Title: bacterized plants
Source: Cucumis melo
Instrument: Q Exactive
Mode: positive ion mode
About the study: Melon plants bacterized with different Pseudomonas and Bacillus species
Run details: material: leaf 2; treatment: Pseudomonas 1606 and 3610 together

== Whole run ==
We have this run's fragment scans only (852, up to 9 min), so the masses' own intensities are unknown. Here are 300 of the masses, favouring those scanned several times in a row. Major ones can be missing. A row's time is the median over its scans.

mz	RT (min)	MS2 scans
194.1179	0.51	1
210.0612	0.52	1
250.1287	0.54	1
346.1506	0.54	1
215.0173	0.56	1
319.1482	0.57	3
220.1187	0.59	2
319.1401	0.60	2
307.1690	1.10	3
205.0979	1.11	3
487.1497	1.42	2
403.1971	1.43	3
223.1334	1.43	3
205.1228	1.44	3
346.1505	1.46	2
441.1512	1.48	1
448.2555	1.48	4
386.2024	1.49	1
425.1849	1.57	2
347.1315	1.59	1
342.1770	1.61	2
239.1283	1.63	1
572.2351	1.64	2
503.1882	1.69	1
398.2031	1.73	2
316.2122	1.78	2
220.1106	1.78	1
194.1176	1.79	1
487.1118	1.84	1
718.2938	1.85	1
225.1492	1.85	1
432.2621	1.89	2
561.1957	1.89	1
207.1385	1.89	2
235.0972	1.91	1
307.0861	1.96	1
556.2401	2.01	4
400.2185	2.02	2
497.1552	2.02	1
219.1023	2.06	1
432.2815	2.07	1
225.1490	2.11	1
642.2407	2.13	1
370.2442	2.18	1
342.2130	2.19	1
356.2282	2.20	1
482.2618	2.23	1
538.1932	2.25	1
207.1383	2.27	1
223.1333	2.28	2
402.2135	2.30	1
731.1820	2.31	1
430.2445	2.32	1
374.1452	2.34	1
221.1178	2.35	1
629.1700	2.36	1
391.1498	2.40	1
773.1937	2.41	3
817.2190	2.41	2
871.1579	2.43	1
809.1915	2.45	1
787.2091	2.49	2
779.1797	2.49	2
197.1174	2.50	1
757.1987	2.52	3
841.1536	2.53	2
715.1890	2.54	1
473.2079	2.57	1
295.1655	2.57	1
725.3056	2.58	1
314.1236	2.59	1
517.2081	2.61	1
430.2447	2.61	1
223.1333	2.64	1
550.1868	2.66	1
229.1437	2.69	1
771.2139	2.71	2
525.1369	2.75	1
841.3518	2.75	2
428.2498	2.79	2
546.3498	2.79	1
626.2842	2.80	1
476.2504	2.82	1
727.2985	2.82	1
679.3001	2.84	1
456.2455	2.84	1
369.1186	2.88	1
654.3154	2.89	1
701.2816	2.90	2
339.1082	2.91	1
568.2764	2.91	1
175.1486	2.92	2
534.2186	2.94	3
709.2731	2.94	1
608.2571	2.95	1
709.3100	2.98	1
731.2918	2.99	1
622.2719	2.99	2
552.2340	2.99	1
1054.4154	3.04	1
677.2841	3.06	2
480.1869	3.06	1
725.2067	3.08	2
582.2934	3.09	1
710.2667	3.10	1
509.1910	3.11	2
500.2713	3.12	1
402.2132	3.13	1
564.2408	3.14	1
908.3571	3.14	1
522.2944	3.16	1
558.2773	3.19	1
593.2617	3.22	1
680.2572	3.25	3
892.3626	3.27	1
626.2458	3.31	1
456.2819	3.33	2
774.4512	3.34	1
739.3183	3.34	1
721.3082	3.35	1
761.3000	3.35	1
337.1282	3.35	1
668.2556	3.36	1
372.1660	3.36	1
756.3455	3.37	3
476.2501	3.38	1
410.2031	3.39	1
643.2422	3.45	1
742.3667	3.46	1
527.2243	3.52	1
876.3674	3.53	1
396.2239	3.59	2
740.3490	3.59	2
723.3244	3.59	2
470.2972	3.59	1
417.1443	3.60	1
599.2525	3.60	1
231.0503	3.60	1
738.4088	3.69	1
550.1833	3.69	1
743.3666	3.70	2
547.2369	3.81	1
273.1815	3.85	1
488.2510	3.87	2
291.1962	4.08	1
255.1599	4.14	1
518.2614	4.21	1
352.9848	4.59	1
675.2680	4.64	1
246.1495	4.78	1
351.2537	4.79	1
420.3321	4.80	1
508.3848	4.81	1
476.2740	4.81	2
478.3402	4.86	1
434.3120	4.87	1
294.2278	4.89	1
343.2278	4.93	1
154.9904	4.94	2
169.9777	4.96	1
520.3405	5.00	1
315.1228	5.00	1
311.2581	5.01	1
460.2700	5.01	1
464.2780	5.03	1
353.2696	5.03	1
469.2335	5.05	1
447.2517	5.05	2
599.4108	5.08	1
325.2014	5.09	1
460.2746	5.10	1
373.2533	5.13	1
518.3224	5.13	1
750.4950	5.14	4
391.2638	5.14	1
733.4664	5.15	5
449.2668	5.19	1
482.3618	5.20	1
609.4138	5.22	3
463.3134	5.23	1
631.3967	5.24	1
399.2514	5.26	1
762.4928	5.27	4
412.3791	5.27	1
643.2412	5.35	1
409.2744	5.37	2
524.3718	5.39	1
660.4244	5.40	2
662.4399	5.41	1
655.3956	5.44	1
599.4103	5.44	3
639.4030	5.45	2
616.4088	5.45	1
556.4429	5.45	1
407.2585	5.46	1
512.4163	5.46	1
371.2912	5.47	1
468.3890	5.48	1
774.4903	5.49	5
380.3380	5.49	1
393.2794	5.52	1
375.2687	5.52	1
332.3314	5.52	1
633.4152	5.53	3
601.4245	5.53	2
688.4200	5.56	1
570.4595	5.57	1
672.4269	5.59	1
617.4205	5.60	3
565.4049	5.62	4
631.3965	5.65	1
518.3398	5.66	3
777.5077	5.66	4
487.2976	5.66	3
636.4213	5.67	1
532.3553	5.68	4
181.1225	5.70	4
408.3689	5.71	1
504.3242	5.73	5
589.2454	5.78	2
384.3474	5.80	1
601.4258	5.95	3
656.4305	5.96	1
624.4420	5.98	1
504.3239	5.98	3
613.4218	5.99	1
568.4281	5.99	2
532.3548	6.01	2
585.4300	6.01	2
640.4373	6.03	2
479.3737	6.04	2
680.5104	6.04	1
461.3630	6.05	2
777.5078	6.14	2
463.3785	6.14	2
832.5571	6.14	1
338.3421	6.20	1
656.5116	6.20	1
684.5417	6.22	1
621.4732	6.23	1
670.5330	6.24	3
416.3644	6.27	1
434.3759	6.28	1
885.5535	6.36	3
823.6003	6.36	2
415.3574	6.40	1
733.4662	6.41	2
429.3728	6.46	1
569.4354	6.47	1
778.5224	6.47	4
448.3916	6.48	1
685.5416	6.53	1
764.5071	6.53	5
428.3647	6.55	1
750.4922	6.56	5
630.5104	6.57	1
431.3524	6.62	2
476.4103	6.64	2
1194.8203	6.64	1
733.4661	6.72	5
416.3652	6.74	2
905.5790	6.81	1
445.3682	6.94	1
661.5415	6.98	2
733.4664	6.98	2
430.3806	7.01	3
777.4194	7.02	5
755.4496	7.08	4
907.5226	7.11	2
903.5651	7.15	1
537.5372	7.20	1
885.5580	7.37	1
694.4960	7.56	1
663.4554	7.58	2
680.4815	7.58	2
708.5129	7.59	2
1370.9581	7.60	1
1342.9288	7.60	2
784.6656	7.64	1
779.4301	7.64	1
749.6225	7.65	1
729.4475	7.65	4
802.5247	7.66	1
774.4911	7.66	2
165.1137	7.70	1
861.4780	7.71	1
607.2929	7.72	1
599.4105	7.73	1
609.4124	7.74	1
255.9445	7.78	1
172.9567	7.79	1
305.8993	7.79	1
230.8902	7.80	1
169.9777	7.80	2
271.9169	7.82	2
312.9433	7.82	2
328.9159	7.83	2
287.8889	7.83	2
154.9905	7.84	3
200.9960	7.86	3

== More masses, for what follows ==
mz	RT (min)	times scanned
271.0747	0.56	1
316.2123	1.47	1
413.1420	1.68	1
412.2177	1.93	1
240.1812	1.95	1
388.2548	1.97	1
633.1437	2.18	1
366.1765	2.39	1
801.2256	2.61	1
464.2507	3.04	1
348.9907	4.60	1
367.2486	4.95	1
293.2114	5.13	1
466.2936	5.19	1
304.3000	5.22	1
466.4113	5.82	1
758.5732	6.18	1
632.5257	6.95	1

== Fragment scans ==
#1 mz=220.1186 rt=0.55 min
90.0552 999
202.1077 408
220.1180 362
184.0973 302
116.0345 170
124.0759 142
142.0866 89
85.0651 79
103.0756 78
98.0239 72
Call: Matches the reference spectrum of pantothenic acid. Formula C9H17NO5, ion [M+H]+, structure CC(C)(CO)C(O)C(=O)NCCC(=O)O. Stereochemistry is not determined.
Peaks:
- 85.0651 = C5H9O+
- 90.0552 = C3H8NO2+
- 98.0239 = C4H4NO2+
- 103.0756 = C5H11O2+
- 116.0345 = C4H6NO3+
- 124.0759 = C7H10NO+
- 142.0866 = C7H12NO2+ loss of C2H6O3
- 184.0973 = C9H14NO3+ loss of 2 H2O
- 202.1077 = C9H16NO4+ loss of H2O
- 220.1180 = C9H18NO5+ (precursor)

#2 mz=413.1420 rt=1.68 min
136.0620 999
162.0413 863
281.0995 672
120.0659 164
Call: [M+H]+ of C15H20N6O8, probably N6-Threonylcarbamoyladenosine, CC(O)C(NC(=O)Nc1ncnc2c1ncn2C1OC(CO)C(O)C1O)C(=O)O.
Peaks:
- 120.0659 = C4H10NO3+
- 136.0620 = C5H6N5+ protonated adenine
- 162.0413 = C6H4N5O+
- 281.0995 = C10H13N6O4+
Chance of each structure for C15H20N6O8 [M+H]+:
- 76% N6-Threonylcarbamoyladenosine, CC(O)C(NC(=O)Nc1ncnc2c1ncn2C1OC(CO)C(O)C1O)C(=O)O
- 24% other

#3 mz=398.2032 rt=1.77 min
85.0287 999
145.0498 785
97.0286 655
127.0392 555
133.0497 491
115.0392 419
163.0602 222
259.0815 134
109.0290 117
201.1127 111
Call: [M+NH4]+ of C16H28O10; a weak lead is C=C(C)CCOC1OC(COC2OCC(O)C(O)C2O)C(O)C(O)C1O or something close to it.
Peaks:
- 85.0287 = C4H5O2+
- 97.0286 = C5H5O2+
- 109.0290 = C6H5O2+
- 115.0392 = C5H7O3+
- 127.0392 = C6H7O3+
- 133.0497 = C5H9O4+
- 145.0498 = C6H9O4+
- 163.0602 = C6H11O5+
- 201.1127 = C10H17O4+
Chance of each structure for C16H28O10 [M+NH4]+:
- 8% C=C(C)CCOC1OC(COC2OCC(O)C(O)C2O)C(O)C(O)C1O
- 5% C=C(C)CCOC1OC(COC2OC(CO)C(O)C2O)C(O)C(O)C1O
- 5% CCC=CCOC1OC(COC2OCC(O)C(O)C2O)C(O)C(O)C1O
- 82% other

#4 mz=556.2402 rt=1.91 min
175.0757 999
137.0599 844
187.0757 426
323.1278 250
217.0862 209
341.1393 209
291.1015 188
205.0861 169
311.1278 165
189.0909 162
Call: C26H34O12, [M+NH4]+: COc1cc(C(O)C2COC(c3ccc(OC4OC(CO)C(O)C(O)C4O)c(OC)c3)C2CO)ccc1O or an isomer (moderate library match). The isomer olivil 4-O-glucopyranoside (COc1cc(CC2(O)COC(c3ccc(OC4OC(CO)C(O)C(O)C4O)c(OC)c3)C2CO)ccc1O) fits about as well.
Peaks:
- 137.0599 = C8H9O2+
- 175.0757 = C11H11O2+
- 187.0757 = C12H11O2+
- 189.0909 = C12H13O2+
- 205.0861 = C12H13O3+
- 217.0862 = C13H13O3+
- 291.1015 = C19H15O3+

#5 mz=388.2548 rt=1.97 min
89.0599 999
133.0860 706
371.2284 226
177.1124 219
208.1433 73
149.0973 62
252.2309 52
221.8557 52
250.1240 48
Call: [M+NH4]+ of C16H34O9, probably Octaethylene glycol, OCCOCCOCCOCCOCCOCCOCCOCCO. Likely class: Organooxygen compounds.
Peaks:
- 89.0599 = C4H9O2+
- 133.0860 = C6H13O3+
- 149.0973 = C10H13O+
- 177.1124 = C8H17O4+
- 371.2284 = C16H35O9+ loss of NH3
Chance of each structure for C16H34O9 [M+NH4]+:
- 89% Octaethylene glycol, OCCOCCOCCOCCOCCOCCOCCOCCO
- 11% other

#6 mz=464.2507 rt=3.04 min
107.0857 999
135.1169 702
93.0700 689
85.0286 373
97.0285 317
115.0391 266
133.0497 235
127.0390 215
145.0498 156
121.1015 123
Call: C21H34O10, [M+NH4]+: CC1(C)C2CC=C(COC3OC(COC4OCC(O)(CO)C4O)C(O)C(O)C3O)C1C2 or an isomer (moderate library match). The spectrum does not separate it from [(1S,5R)-6,6-Dimethylbicyclo[3.1.1]hept-2-en-2-yl]methyl 6-O-alpha-L-arabinopyranosyl-beta-D-glucopyranoside (CC1(C)C2CC=C(COC3OC(COC4OCC(O)C(O)C4O)C(O)C(O)C3O)C1C2).
Peaks:
- 85.0286 = C4H5O2+
- 93.0700 = C7H9+
- 97.0285 = C5H5O2+
- 107.0857 = C8H11+
- 115.0391 = C5H7O3+
- 127.0390 = C6H7O3+
- 133.0497 = C5H9O4+
- 135.1169 = C10H15+
- 145.0498 = C6H9O4+

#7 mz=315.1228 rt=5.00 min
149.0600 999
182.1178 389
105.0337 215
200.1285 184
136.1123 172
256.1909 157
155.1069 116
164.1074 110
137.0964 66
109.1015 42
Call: [M+H]+ of C18H18O5, probably Diethylene glycol dibenzoate, O=C(OCCOCCOC(=O)c1ccccc1)c1ccccc1.
Peaks:
- 105.0337 = C7H5O+ benzoyl
- 109.1015 = C8H13+
- 137.0964 = C9H13O+
- 149.0600 = C9H9O2+
Chance of each structure for C18H18O5 [M+H]+:
- 84% Diethylene glycol dibenzoate, O=C(OCCOCCOC(=O)c1ccccc1)c1ccccc1
- 16% other

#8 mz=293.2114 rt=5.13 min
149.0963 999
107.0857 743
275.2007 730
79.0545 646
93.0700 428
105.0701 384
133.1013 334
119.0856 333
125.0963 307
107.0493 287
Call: Tentatively the lipid FA 18:4;O (C18H28O3, [M+H]+).
Peaks:
- 79.0545 = C6H7+
- 93.0700 = C7H9+
- 105.0701 = C8H9+
- 107.0493 = C7H7O+
- 107.0857 = C8H11+
- 119.0856 = C9H11+
- 125.0963 = C8H13O+
- 133.1013 = C10H13+
- 149.0963 = C10H13O+
- 275.2007 = C18H27O2+ loss of H2O

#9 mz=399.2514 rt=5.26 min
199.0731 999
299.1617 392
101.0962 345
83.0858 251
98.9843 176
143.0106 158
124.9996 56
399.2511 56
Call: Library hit: Tri(butoxyethyl)phosphate; C18H39O7P; [M+H]+; CCCCOCCOP(=O)(OCCOCCCC)OCCOCCCC. A positional isomer or stereoisomer could give the same spectrum.
Peaks:
- 83.0858 = C6H11+
- 98.9843 = H4O4P+
- 101.0962 = C6H13O+
- 124.9996 = C2H6O4P+
- 143.0106 = C2H8O5P+
- 199.0731 = C6H16O5P+
- 299.1617 = C12H28O6P+
- 399.2511 = C18H40O7P+ (precursor)

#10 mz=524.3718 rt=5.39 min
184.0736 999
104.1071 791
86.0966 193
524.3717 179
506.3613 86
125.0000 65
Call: Lipid: LPC 18:0 (C26H54NO7P, [M+H]+).
Peaks:
- 86.0966 = C5H12N+
- 104.1071 = C5H14NO+
- 125.0000 = C2H6O4P+
- 184.0736 = C5H15NO4P+
- 506.3613 = C26H53NO6P+ loss of H2O
- 524.3717 = C26H55NO7P+ (precursor)

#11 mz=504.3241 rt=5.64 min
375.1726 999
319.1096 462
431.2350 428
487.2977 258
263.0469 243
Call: [M+NH4]+ of C29H43O4P; best candidate, uncertain: CC(C)(C)c1cc2c(c(C(C)(C)C)c1)OP(=O)(O)Oc1c(cc(C(C)(C)C)cc1C(C)(C)C)C2.
Peaks:
- 263.0469 = C13H12O4P+
- 319.1096 = C17H20O4P+
- 375.1726 = C21H28O4P+
- 431.2350 = C25H36O4P+ loss of C4H11N
- 487.2977 = C29H44O4P+ loss of NH3
Chance of each structure for C29H43O4P [M+NH4]+:
- 63% CC(C)(C)c1cc2c(c(C(C)(C)C)c1)OP(=O)(O)Oc1c(cc(C(C)(C)C)cc1C(C)(C)C)C2
- 37% other

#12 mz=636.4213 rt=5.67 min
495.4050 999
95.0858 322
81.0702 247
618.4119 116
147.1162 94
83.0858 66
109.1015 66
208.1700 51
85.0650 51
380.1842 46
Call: Tentatively the lipid PE 27:1;O (C32H62NO9P, [M+H]+).
Peaks:
- 81.0702 = C6H9+
- 83.0858 = C6H11+
- 85.0650 = C5H9O+
- 95.0858 = C7H11+
- 109.1015 = C8H13+
- 147.1162 = C11H15+
- 208.1700 = C13H22NO+
- 380.1842 = C16H31NO7P+
- 495.4050 = C30H55O5+
- 618.4119 = C32H61NO8P+ loss of H2O

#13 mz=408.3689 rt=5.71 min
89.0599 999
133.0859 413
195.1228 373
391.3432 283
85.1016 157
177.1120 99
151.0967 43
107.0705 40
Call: [M+NH4]+ of C22H46O5; a weak lead is 2-[2-[2-(2-tetradecoxyethoxy)ethoxy]ethoxy]ethanol, CCCCCCCCCCCCCCOCCOCCOCCOCCO or something close to it.
Peaks:
- 85.1016 = C6H13+
- 107.0705 = C4H11O3+
- 151.0967 = C6H15O4+
- 195.1228 = C8H19O5+
- 391.3432 = C22H47O5+ loss of NH3

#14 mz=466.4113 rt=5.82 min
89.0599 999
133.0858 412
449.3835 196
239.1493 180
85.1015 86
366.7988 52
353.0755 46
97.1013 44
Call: [M+NH4]+ of C25H52O6; a weak lead is CCCCCCCCCCCCCCCOCCOCCOCCOCCOCCO or something close to it.
Peaks:
- 85.1015 = C6H13+
- 97.1013 = C7H13+
- 239.1493 = C10H23O6+
- 449.3835 = C25H53O6+ loss of NH3

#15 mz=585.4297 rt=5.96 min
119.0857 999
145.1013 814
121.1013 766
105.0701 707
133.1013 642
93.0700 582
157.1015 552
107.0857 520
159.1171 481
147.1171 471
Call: C40H56O3, [M+H]+: Antheraxanthin or an isomer (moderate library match). CC(C=CC=C(C)C=CC1=C(C)CC(O)CC1(C)C)=CC=CC=C(C)C=CC=C(C)C=CC12OC1(C)CC(O)CC2(C)C.
Peaks:
- 93.0700 = C7H9+
- 105.0701 = C8H9+
- 107.0857 = C8H11+
- 119.0857 = C9H11+
- 121.1013 = C9H13+
- 133.1013 = C10H13+
- 145.1013 = C11H13+
- 147.1171 = C11H15+
- 157.1015 = C12H13+
- 159.1171 = C12H15+

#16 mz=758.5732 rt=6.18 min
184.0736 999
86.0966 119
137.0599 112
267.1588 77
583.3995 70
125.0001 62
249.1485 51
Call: [M+H]+ of PC 34:2, C42H80NO8P (rule-based lipid annotation).
Peaks:
- 86.0966 = C5H12N+
- 125.0001 = C2H6O4P+
- 137.0599 = C8H9O2+
- 184.0736 = C5H15NO4P+
- 249.1485 = C15H21O3+
- 267.1588 = C15H23O4+

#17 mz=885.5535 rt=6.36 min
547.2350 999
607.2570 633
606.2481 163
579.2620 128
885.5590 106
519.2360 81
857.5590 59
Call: [M+H]+ of C55H72N4O6; a weak lead is Pheophytin-b, C=Cc1c(C)c2cc3nc(c4c5[nH]c(cc6nc(cc1[nH]2)C(C=O)=C6CC)c(C)c5C(=O)C4C(=O)OC)C(CCC(=O)OCC=C(C)CCCC(C)CCCC(C)CCCC(C)C)C3C or something close to it. Likely class: Tetrapyrroles and derivatives.
Peaks:
- 547.2350 = C33H31N4O4+
- 579.2620 = C34H35N4O5+
- 606.2481 = C35H34N4O6+•
- 607.2570 = C35H35N4O6+
- 857.5590 = C54H73N4O5+ loss of CO
- 885.5590 = C55H73N4O6+ (precursor)

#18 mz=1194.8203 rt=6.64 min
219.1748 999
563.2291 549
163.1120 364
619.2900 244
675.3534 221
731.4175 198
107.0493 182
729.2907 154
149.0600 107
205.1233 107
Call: [M+NH4]+ of C73H108O12, probably Antioxidant 1010, CC(C)(C)c1cc(CCC(=O)OCC(COC(=O)CCc2cc(C(C)(C)C)c(O)c(C(C)(C)C)c2)(COC(=O)CCc2cc(C(C)(C)C)c(O)c(C(C)(C)C)c2)COC(=O)CCc2cc(C(C)(C)C)c(O)c(C(C)(C)C)c2)cc(C(C)(C)C)c1O.
Peaks:
- 107.0493 = C7H7O+ hydroxybenzyl
- 149.0600 = C9H9O2+
- 163.1120 = C11H15O+
- 205.1233 = C13H17O2+
- 219.1748 = C15H23O+
- 675.3534 = C40H51O9+
- 729.2907 = C41H45O12+
- 731.4175 = C44H59O9+
Chance of each structure for C73H108O12 [M+NH4]+:
- 85% Antioxidant 1010, CC(C)(C)c1cc(CCC(=O)OCC(COC(=O)CCc2cc(C(C)(C)C)c(O)c(C(C)(C)C)c2)(COC(=O)CCc2cc(C(C)(C)C)c(O)c(C(C)(C)C)c2)COC(=O)CCc2cc(C(C)(C)C)c(O)c(C(C)(C)C)c2)cc(C(C)(C)C)c1O
- 15% other

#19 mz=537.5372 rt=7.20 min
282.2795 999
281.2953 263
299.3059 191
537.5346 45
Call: [M+H]+ of C34H68N2O2; probably N-[2-(hexadecanoylamino)ethyl]hexadecanamide, CCCCCCCCCCCCCCCC(=O)NCCNC(=O)CCCCCCCCCCCCCCC or a near isomer.
Peaks:
- 281.2953 = C18H37N2+
- 282.2795 = C18H36NO+
- 299.3059 = C18H39N2O+
- 537.5346 = C34H69N2O2+ (precursor)

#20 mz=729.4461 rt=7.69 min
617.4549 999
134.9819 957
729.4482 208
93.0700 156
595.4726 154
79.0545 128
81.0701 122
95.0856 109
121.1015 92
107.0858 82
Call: CCC=CCC=CCC=CCCCCCCCC(=O)OCC(COP(=O)(O)OC)OC(=O)CCCCCCCC=CCC=CCC=CCC or a close isomer (C40H67O8P, [M+Na]+).
Peaks:
- 79.0545 = C6H7+
- 81.0701 = C6H9+
- 93.0700 = C7H9+
- 95.0856 = C7H11+
- 107.0858 = C8H11+
- 121.1015 = C9H13+
- 134.9819 = CH5NaO4P+
- 729.4482 = C40H67NaO8P+ (precursor)
Chance of each structure for C40H67O8P [M+Na]+:
- 38% CCC=CCC=CCC=CCCCCCCCC(=O)OCC(COP(=O)(O)OC)OC(=O)CCCCCCCC=CCC=CCC=CCC
- 7% CCC=CCC=CCC=CCC=CCCCCCCC(=O)OC(COC(=O)CCCCCCCC=CCC=CCCC)COP(=O)(O)OC
- 55% other

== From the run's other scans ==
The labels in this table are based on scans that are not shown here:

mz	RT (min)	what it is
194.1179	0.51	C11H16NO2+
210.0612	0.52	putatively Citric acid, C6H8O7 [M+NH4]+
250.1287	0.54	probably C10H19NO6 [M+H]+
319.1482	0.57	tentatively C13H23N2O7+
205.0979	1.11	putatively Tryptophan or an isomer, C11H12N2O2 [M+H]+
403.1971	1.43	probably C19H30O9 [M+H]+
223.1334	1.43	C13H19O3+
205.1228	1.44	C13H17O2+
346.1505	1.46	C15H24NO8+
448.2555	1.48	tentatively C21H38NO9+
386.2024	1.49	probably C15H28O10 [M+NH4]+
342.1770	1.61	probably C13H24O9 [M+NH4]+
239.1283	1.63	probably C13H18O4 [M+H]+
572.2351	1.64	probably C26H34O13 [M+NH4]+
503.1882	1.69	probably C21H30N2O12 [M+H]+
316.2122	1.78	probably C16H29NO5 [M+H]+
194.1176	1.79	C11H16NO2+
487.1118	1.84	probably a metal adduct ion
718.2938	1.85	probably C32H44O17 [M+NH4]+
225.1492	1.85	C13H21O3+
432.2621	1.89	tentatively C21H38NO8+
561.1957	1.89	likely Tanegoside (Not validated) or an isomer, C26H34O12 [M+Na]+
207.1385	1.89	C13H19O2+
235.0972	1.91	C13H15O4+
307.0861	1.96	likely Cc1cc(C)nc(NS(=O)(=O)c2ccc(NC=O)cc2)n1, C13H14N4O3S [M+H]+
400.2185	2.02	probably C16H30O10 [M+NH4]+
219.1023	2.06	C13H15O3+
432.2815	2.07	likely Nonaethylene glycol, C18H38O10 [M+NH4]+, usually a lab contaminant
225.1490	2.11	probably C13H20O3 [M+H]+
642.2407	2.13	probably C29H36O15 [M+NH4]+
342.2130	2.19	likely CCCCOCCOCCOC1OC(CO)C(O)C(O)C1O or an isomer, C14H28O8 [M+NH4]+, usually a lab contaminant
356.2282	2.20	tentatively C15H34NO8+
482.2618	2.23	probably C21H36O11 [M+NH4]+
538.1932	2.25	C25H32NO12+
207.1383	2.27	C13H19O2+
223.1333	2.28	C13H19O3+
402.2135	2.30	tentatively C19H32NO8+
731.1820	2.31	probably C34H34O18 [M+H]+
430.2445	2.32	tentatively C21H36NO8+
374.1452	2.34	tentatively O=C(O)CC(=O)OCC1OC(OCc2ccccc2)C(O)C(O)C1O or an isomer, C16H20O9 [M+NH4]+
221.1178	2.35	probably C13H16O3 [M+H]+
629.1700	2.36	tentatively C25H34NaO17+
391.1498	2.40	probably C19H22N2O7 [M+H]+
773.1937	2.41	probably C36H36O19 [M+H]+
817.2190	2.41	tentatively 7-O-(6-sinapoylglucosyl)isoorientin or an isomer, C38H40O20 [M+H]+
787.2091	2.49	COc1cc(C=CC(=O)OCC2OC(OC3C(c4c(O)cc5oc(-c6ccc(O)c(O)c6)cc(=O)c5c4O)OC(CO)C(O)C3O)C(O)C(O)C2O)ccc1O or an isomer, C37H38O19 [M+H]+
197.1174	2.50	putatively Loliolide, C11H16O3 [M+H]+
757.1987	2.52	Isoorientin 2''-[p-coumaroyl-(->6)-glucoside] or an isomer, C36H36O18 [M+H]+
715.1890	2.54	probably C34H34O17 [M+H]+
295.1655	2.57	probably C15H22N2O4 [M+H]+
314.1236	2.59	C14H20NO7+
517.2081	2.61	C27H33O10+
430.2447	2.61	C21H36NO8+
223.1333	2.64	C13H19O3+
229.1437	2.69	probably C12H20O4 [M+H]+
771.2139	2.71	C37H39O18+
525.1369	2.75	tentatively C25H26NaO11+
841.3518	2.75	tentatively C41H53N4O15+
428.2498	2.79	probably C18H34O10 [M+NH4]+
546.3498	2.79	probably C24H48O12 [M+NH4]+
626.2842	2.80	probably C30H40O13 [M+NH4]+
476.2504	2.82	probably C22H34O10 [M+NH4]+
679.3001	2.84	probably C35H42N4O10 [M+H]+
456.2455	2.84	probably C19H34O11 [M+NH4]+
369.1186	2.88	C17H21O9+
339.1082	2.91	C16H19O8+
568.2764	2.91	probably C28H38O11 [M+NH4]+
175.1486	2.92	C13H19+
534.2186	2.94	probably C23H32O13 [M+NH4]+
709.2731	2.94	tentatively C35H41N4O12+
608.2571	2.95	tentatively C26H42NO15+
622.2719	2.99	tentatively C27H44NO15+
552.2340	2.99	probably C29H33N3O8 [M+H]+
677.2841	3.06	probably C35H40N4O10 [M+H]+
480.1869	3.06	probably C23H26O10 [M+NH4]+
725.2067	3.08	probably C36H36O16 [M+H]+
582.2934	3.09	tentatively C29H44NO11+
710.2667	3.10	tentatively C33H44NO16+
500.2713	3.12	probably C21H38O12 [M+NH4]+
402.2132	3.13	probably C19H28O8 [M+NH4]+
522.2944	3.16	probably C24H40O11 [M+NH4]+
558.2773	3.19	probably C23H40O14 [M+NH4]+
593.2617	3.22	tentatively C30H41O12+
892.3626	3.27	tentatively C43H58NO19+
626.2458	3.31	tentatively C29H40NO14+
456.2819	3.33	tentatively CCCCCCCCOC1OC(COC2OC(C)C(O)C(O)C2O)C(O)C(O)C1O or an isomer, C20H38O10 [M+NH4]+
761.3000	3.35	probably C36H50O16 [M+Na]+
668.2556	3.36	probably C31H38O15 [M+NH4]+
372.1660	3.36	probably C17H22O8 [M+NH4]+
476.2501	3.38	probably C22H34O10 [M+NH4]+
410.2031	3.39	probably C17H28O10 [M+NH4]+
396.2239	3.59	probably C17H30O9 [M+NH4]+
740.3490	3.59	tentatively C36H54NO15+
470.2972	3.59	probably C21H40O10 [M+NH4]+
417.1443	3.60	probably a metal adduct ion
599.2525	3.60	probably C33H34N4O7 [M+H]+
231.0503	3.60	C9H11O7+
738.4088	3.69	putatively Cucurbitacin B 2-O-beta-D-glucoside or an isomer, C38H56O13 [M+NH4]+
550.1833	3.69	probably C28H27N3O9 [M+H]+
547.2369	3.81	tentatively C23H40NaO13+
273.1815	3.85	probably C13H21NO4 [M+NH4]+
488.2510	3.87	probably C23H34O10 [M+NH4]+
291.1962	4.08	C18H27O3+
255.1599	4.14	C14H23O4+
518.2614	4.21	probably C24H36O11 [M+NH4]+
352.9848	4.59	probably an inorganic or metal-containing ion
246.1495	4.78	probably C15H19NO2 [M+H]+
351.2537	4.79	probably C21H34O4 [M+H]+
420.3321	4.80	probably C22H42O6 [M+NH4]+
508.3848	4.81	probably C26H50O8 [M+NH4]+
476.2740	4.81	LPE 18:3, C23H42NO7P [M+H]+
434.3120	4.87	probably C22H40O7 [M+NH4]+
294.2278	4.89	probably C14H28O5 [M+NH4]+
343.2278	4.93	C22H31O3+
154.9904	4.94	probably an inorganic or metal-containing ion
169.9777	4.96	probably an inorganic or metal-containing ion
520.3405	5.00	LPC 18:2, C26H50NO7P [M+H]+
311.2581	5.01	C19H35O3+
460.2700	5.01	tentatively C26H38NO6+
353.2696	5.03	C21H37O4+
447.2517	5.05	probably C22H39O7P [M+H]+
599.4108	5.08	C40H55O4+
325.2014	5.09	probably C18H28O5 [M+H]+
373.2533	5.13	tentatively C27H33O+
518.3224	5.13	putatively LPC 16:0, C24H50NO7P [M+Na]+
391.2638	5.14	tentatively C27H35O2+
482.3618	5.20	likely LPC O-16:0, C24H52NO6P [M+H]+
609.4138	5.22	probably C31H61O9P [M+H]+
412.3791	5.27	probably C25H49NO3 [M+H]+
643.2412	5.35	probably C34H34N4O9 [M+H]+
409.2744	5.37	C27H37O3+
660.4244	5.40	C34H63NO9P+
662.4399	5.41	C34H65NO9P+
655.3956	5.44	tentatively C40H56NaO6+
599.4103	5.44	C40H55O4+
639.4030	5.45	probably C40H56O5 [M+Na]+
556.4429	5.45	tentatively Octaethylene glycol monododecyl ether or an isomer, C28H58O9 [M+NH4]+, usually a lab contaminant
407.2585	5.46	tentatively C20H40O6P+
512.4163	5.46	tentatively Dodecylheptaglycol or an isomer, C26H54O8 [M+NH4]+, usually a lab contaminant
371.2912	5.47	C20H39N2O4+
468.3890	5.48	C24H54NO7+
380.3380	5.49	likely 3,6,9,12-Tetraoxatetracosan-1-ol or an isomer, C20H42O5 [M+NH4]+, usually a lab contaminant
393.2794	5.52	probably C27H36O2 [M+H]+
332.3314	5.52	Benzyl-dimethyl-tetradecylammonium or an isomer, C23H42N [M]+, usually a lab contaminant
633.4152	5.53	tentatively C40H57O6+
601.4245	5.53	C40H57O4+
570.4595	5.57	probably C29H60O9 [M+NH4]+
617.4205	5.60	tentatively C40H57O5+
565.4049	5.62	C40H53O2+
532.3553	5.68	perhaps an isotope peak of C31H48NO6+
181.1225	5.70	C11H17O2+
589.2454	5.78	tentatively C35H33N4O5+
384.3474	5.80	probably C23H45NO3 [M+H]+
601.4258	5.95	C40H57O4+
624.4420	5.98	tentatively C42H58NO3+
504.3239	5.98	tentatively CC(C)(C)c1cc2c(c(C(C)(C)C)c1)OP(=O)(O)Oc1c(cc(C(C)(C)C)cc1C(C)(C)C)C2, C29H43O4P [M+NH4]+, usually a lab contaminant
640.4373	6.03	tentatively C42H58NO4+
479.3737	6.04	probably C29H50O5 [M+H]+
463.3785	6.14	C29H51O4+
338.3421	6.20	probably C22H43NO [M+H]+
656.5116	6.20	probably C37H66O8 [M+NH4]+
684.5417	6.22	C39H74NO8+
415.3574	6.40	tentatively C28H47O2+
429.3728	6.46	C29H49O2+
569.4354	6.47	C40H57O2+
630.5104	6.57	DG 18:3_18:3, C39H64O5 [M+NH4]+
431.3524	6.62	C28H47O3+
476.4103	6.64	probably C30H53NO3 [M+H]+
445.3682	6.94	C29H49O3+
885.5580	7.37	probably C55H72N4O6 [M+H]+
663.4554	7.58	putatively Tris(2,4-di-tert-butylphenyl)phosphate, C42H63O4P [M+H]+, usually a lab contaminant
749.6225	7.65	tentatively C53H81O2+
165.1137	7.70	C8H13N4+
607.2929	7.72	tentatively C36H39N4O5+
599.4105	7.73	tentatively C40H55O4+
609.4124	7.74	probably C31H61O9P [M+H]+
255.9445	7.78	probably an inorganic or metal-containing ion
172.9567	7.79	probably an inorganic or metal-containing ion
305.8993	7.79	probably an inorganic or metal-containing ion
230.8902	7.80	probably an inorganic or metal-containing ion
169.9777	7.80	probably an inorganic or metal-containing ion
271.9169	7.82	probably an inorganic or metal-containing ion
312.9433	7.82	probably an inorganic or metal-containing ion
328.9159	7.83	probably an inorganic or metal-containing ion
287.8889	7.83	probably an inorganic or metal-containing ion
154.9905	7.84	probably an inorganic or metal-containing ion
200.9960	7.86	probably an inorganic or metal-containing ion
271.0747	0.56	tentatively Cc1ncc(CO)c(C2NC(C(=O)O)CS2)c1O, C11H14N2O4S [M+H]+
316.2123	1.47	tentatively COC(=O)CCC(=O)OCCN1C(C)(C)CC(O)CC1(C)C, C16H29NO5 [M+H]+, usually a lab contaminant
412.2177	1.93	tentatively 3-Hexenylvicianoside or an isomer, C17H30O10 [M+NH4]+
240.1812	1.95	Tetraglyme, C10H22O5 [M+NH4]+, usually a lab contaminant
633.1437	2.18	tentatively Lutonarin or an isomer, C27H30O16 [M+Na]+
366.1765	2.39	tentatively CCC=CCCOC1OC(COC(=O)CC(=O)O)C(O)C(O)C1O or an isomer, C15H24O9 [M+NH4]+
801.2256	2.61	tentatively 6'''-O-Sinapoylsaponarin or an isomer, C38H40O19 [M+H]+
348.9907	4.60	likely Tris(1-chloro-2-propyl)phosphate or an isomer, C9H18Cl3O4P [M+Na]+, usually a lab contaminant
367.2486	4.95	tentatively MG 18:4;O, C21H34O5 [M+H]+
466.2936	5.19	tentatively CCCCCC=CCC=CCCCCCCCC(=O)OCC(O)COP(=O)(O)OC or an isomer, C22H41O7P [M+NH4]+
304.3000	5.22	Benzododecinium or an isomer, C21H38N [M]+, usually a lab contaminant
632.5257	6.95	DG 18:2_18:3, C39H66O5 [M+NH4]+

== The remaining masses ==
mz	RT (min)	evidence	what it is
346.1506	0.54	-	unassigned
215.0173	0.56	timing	probably [M+Na]+ of the molecule that gives 210.0612 (putatively Citric acid)
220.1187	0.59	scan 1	putatively pantothenic acid, C9H17NO5 [M+H]+
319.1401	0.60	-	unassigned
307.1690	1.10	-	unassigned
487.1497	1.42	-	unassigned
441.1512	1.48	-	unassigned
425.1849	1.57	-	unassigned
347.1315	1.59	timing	probably [M+Na]+ of the molecule that gives 342.1770 (C13H24O9)
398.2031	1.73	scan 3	tentatively C=C(C)CCOC1OC(COC2OCC(O)C(O)C2O)C(O)C(O)C1O or an isomer, C16H28O10 [M+NH4]+
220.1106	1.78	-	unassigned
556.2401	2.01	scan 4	tentatively COc1cc(C(O)C2COC(c3ccc(OC4OC(CO)C(O)C(O)C4O)c(OC)c3)C2CO)ccc1O or an isomer, C26H34O12 [M+NH4]+
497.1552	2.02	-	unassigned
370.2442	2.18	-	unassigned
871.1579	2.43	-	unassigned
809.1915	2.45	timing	probably [M+Na]+ of the molecule that gives 787.2091 (C37H38O19)
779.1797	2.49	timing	probably [M+Na]+ of the molecule that gives 757.1987 (C36H36O18)
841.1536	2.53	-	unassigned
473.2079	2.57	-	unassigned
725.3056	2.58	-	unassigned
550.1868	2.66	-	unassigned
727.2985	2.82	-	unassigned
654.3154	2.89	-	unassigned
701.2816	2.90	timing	probably [M+Na]+ of the molecule that gives 679.3001 (C35H42N4O10)
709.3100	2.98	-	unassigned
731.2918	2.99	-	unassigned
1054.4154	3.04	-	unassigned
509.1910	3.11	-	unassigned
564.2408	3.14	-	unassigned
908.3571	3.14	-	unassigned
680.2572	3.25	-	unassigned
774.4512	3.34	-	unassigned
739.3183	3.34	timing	probably [M+H]+ of the molecule that gives 761.3000 (C36H50O16)
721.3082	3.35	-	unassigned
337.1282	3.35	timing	probably [M+H-H2O]+ of the molecule that gives 372.1660 (C17H22O8)
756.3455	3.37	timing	probably [M+NH4]+ of the molecule that gives 761.3000 (C36H50O16)
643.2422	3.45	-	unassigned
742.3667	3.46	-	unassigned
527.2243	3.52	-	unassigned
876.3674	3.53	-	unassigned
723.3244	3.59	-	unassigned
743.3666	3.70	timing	probably [M+Na]+ of the molecule that gives 738.4088 (putatively Cucurbitacin B 2-O-beta-D-glucoside or an isomer)
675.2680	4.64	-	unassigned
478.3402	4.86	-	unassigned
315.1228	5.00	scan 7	likely Diethylene glycol dibenzoate, C18H18O5 [M+H]+, usually a lab contaminant
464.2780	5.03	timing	probably [M+NH4]+ of the molecule that gives 447.2517 (C22H39O7P)
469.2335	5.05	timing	probably [M+Na]+ of the molecule that gives 447.2517 (C22H39O7P)
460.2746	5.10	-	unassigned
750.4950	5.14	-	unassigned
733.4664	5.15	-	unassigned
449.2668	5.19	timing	probably [M+H]+ of the molecule that gives 466.2936 (tentatively CCCCCC=CCC=CCCCCCCCC(=O)OCC(O)COP(=O)(O)OC or an isomer)
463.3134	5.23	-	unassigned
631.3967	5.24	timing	probably [M+Na]+ of the molecule that gives 609.4138 (C31H61O9P)
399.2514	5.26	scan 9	putatively Tri(butoxyethyl)phosphate, C18H39O7P [M+H]+, usually a lab contaminant
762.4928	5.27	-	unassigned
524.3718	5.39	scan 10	LPC 18:0, C26H54NO7P [M+H]+
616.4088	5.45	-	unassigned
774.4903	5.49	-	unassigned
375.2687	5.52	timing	probably [M+H-H2O]+ of the molecule that gives 393.2794 (C27H36O2)
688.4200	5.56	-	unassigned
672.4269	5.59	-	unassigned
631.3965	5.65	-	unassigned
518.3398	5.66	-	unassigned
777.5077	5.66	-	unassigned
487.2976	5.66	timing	probably [M+H]+ of the molecule that gives 504.3242 (C29H43O4P), usually a lab contaminant
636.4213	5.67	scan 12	tentatively PE 27:1;O, C32H62NO9P [M+H]+
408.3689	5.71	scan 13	tentatively 2-[2-[2-(2-tetradecoxyethoxy)ethoxy]ethoxy]ethanol or an isomer, C22H46O5 [M+NH4]+, usually a lab contaminant
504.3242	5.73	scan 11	tentatively CC(C)(C)c1cc2c(c(C(C)(C)C)c1)OP(=O)(O)Oc1c(cc(C(C)(C)C)cc1C(C)(C)C)C2, C29H43O4P [M+NH4]+, usually a lab contaminant
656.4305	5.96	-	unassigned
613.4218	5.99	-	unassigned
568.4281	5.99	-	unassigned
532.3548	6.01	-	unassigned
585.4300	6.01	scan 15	tentatively Antheraxanthin or an isomer, C40H56O3 [M+H]+
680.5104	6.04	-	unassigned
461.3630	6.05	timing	probably [M+H-H2O]+ of the molecule that gives 479.3737 (C29H50O5)
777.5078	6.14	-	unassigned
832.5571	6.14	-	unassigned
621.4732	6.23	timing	probably [M+H-H2O]+ of the molecule that gives 656.5116 (C37H66O8)
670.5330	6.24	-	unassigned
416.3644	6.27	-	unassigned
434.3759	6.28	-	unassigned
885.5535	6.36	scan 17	tentatively Pheophytin-b or an isomer, C55H72N4O6 [M+H]+
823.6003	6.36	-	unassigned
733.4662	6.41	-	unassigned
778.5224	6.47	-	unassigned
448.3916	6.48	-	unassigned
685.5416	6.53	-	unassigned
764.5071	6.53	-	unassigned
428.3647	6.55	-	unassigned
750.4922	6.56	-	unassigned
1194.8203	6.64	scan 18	likely Antioxidant 1010, C73H108O12 [M+NH4]+, usually a lab contaminant
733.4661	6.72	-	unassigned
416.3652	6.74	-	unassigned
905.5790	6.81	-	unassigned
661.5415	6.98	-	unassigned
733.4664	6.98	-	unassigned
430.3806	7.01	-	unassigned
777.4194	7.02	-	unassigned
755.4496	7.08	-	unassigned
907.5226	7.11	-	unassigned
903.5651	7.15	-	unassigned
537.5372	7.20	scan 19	likely N-[2-(hexadecanoylamino)ethyl]hexadecanamide or an isomer, C34H68N2O2 [M+H]+, usually a lab contaminant
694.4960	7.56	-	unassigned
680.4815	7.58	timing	probably [M+NH4]+ of the molecule that gives 663.4554 (putatively Tris(2,4-di-tert-butylphenyl)phosphate), usually a lab contaminant
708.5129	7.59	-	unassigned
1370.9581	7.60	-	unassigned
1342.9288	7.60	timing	probably [2M+NH4]+ of the molecule that gives 663.4554 (putatively Tris(2,4-di-tert-butylphenyl)phosphate), usually a lab contaminant
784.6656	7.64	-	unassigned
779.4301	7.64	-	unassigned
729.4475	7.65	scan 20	CCC=CCC=CCC=CCCCCCCCC(=O)OCC(COP(=O)(O)OC)OC(=O)CCCCCCCC=CCC=CCC=CCC or an isomer, C40H67O8P [M+Na]+
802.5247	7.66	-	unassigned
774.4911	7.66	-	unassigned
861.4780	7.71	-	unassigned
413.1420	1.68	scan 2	likely N6-Threonylcarbamoyladenosine, C15H20N6O8 [M+H]+
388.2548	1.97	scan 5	likely Octaethylene glycol, C16H34O9 [M+NH4]+, usually a lab contaminant
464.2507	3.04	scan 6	tentatively CC1(C)C2CC=C(COC3OC(COC4OCC(O)(CO)C4O)C(O)C(O)C3O)C1C2 or an isomer, C21H34O10 [M+NH4]+
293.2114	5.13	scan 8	tentatively FA 18:4;O, C18H28O3 [M+H]+
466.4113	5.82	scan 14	tentatively CCCCCCCCCCCCCCCOCCOCCOCCOCCOCCO or an isomer, C25H52O6 [M+NH4]+, usually a lab contaminant
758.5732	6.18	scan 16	PC 34:2, C42H80NO8P [M+H]+

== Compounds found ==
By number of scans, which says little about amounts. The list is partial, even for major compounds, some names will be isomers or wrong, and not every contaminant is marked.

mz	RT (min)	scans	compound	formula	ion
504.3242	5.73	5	tentatively CC(C)(C)c1cc2c(c(C(C)(C)C)c1)OP(=O)(O)Oc1c(cc(C(C)(C)C)cc1C(C)(C)C)C2, usually a lab contaminant	C29H43O4P	[M+NH4]+
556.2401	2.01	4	tentatively COc1cc(C(O)C2COC(c3ccc(OC4OC(CO)C(O)C(O)C4O)c(OC)c3)C2CO)ccc1O or an isomer	C26H34O12	[M+NH4]+
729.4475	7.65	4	CCC=CCC=CCC=CCCCCCCCC(=O)OCC(COP(=O)(O)OC)OC(=O)CCCCCCCC=CCC=CCC=CCC or an isomer	C40H67O8P	[M+Na]+
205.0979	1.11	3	putatively Tryptophan or an isomer	C11H12N2O2	[M+H]+
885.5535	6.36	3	tentatively Pheophytin-b or an isomer	C55H72N4O6	[M+H]+
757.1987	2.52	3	Isoorientin 2''-[p-coumaroyl-(->6)-glucoside] or an isomer	C36H36O18	[M+H]+
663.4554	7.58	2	putatively Tris(2,4-di-tert-butylphenyl)phosphate, usually a lab contaminant	C42H63O4P	[M+H]+
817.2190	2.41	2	tentatively 7-O-(6-sinapoylglucosyl)isoorientin or an isomer	C38H40O20	[M+H]+
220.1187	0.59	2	putatively pantothenic acid	C9H17NO5	[M+H]+
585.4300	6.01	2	tentatively Antheraxanthin or an isomer	C40H56O3	[M+H]+
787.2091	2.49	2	COc1cc(C=CC(=O)OCC2OC(OC3C(c4c(O)cc5oc(-c6ccc(O)c(O)c6)cc(=O)c5c4O)OC(CO)C(O)C3O)C(O)C(O)C2O)ccc1O or an isomer	C37H38O19	[M+H]+
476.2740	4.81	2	LPE 18:3	C23H42NO7P	[M+H]+
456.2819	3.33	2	tentatively CCCCCCCCOC1OC(COC2OC(C)C(O)C(O)C2O)C(O)C(O)C1O or an isomer	C20H38O10	[M+NH4]+
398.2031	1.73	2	tentatively C=C(C)CCOC1OC(COC2OCC(O)C(O)C2O)C(O)C(O)C1O or an isomer	C16H28O10	[M+NH4]+
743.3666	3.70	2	putatively Cucurbitacin B 2-O-beta-D-glucoside or an isomer	C38H56O13	probably [M+Na]+
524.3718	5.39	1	LPC 18:0	C26H54NO7P	[M+H]+
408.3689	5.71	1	tentatively 2-[2-[2-(2-tetradecoxyethoxy)ethoxy]ethoxy]ethanol or an isomer, usually a lab contaminant	C22H46O5	[M+NH4]+
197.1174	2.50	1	putatively Loliolide	C11H16O3	[M+H]+
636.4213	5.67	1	tentatively PE 27:1;O	C32H62NO9P	[M+H]+
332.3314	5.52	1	Benzyl-dimethyl-tetradecylammonium or an isomer, usually a lab contaminant	C23H42N	[M]+
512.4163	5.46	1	tentatively Dodecylheptaglycol or an isomer, usually a lab contaminant	C26H54O8	[M+NH4]+
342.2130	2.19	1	likely CCCCOCCOCCOC1OC(CO)C(O)C(O)C1O or an isomer, usually a lab contaminant	C14H28O8	[M+NH4]+
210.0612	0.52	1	putatively Citric acid	C6H8O7	[M+NH4]+
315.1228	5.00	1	likely Diethylene glycol dibenzoate, usually a lab contaminant	C18H18O5	[M+H]+
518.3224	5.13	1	putatively LPC 16:0	C24H50NO7P	[M+Na]+
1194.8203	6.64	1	likely Antioxidant 1010, usually a lab contaminant	C73H108O12	[M+NH4]+
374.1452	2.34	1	tentatively O=C(O)CC(=O)OCC1OC(OCc2ccccc2)C(O)C(O)C1O or an isomer	C16H20O9	[M+NH4]+
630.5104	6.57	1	DG 18:3_18:3	C39H64O5	[M+NH4]+
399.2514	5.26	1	putatively Tri(butoxyethyl)phosphate, usually a lab contaminant	C18H39O7P	[M+H]+
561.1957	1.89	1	likely Tanegoside (Not validated) or an isomer	C26H34O12	[M+Na]+
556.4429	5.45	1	tentatively Octaethylene glycol monododecyl ether or an isomer, usually a lab contaminant	C28H58O9	[M+NH4]+
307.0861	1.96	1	likely Cc1cc(C)nc(NS(=O)(=O)c2ccc(NC=O)cc2)n1	C13H14N4O3S	[M+H]+
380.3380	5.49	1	likely 3,6,9,12-Tetraoxatetracosan-1-ol or an isomer, usually a lab contaminant	C20H42O5	[M+NH4]+
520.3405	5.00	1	LPC 18:2	C26H50NO7P	[M+H]+
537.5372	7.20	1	likely N-[2-(hexadecanoylamino)ethyl]hexadecanamide or an isomer, usually a lab contaminant	C34H68N2O2	[M+H]+
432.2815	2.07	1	likely Nonaethylene glycol, usually a lab contaminant	C18H38O10	[M+NH4]+
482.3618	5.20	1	likely LPC O-16:0	C24H52NO6P	[M+H]+
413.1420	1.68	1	likely N6-Threonylcarbamoyladenosine	C15H20N6O8	[M+H]+
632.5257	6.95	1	DG 18:2_18:3	C39H66O5	[M+NH4]+
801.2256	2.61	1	tentatively 6'''-O-Sinapoylsaponarin or an isomer	C38H40O19	[M+H]+
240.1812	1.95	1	Tetraglyme, usually a lab contaminant	C10H22O5	[M+NH4]+
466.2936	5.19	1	tentatively CCCCCC=CCC=CCCCCCCCC(=O)OCC(O)COP(=O)(O)OC or an isomer	C22H41O7P	[M+NH4]+
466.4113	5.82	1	tentatively CCCCCCCCCCCCCCCOCCOCCOCCOCCOCCO or an isomer, usually a lab contaminant	C25H52O6	[M+NH4]+
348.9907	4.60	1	likely Tris(1-chloro-2-propyl)phosphate or an isomer, usually a lab contaminant	C9H18Cl3O4P	[M+Na]+
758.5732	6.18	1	PC 34:2	C42H80NO8P	[M+H]+
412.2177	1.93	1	tentatively 3-Hexenylvicianoside or an isomer	C17H30O10	[M+NH4]+
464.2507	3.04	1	tentatively CC1(C)C2CC=C(COC3OC(COC4OCC(O)(CO)C4O)C(O)C(O)C3O)C1C2 or an isomer	C21H34O10	[M+NH4]+
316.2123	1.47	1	tentatively COC(=O)CCC(=O)OCCN1C(C)(C)CC(O)CC1(C)C, usually a lab contaminant	C16H29NO5	[M+H]+
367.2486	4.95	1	tentatively MG 18:4;O	C21H34O5	[M+H]+
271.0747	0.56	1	tentatively Cc1ncc(CO)c(C2NC(C(=O)O)CS2)c1O	C11H14N2O4S	[M+H]+
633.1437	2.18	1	tentatively Lutonarin or an isomer	C27H30O16	[M+Na]+
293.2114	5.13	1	tentatively FA 18:4;O	C18H28O3	[M+H]+
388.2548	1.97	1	likely Octaethylene glycol, usually a lab contaminant	C16H34O9	[M+NH4]+
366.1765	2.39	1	tentatively CCC=CCCOC1OC(COC(=O)CC(=O)O)C(O)C(O)C1O or an isomer	C15H24O9	[M+NH4]+
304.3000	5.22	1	Benzododecinium or an isomer, usually a lab contaminant	C21H38N	[M]+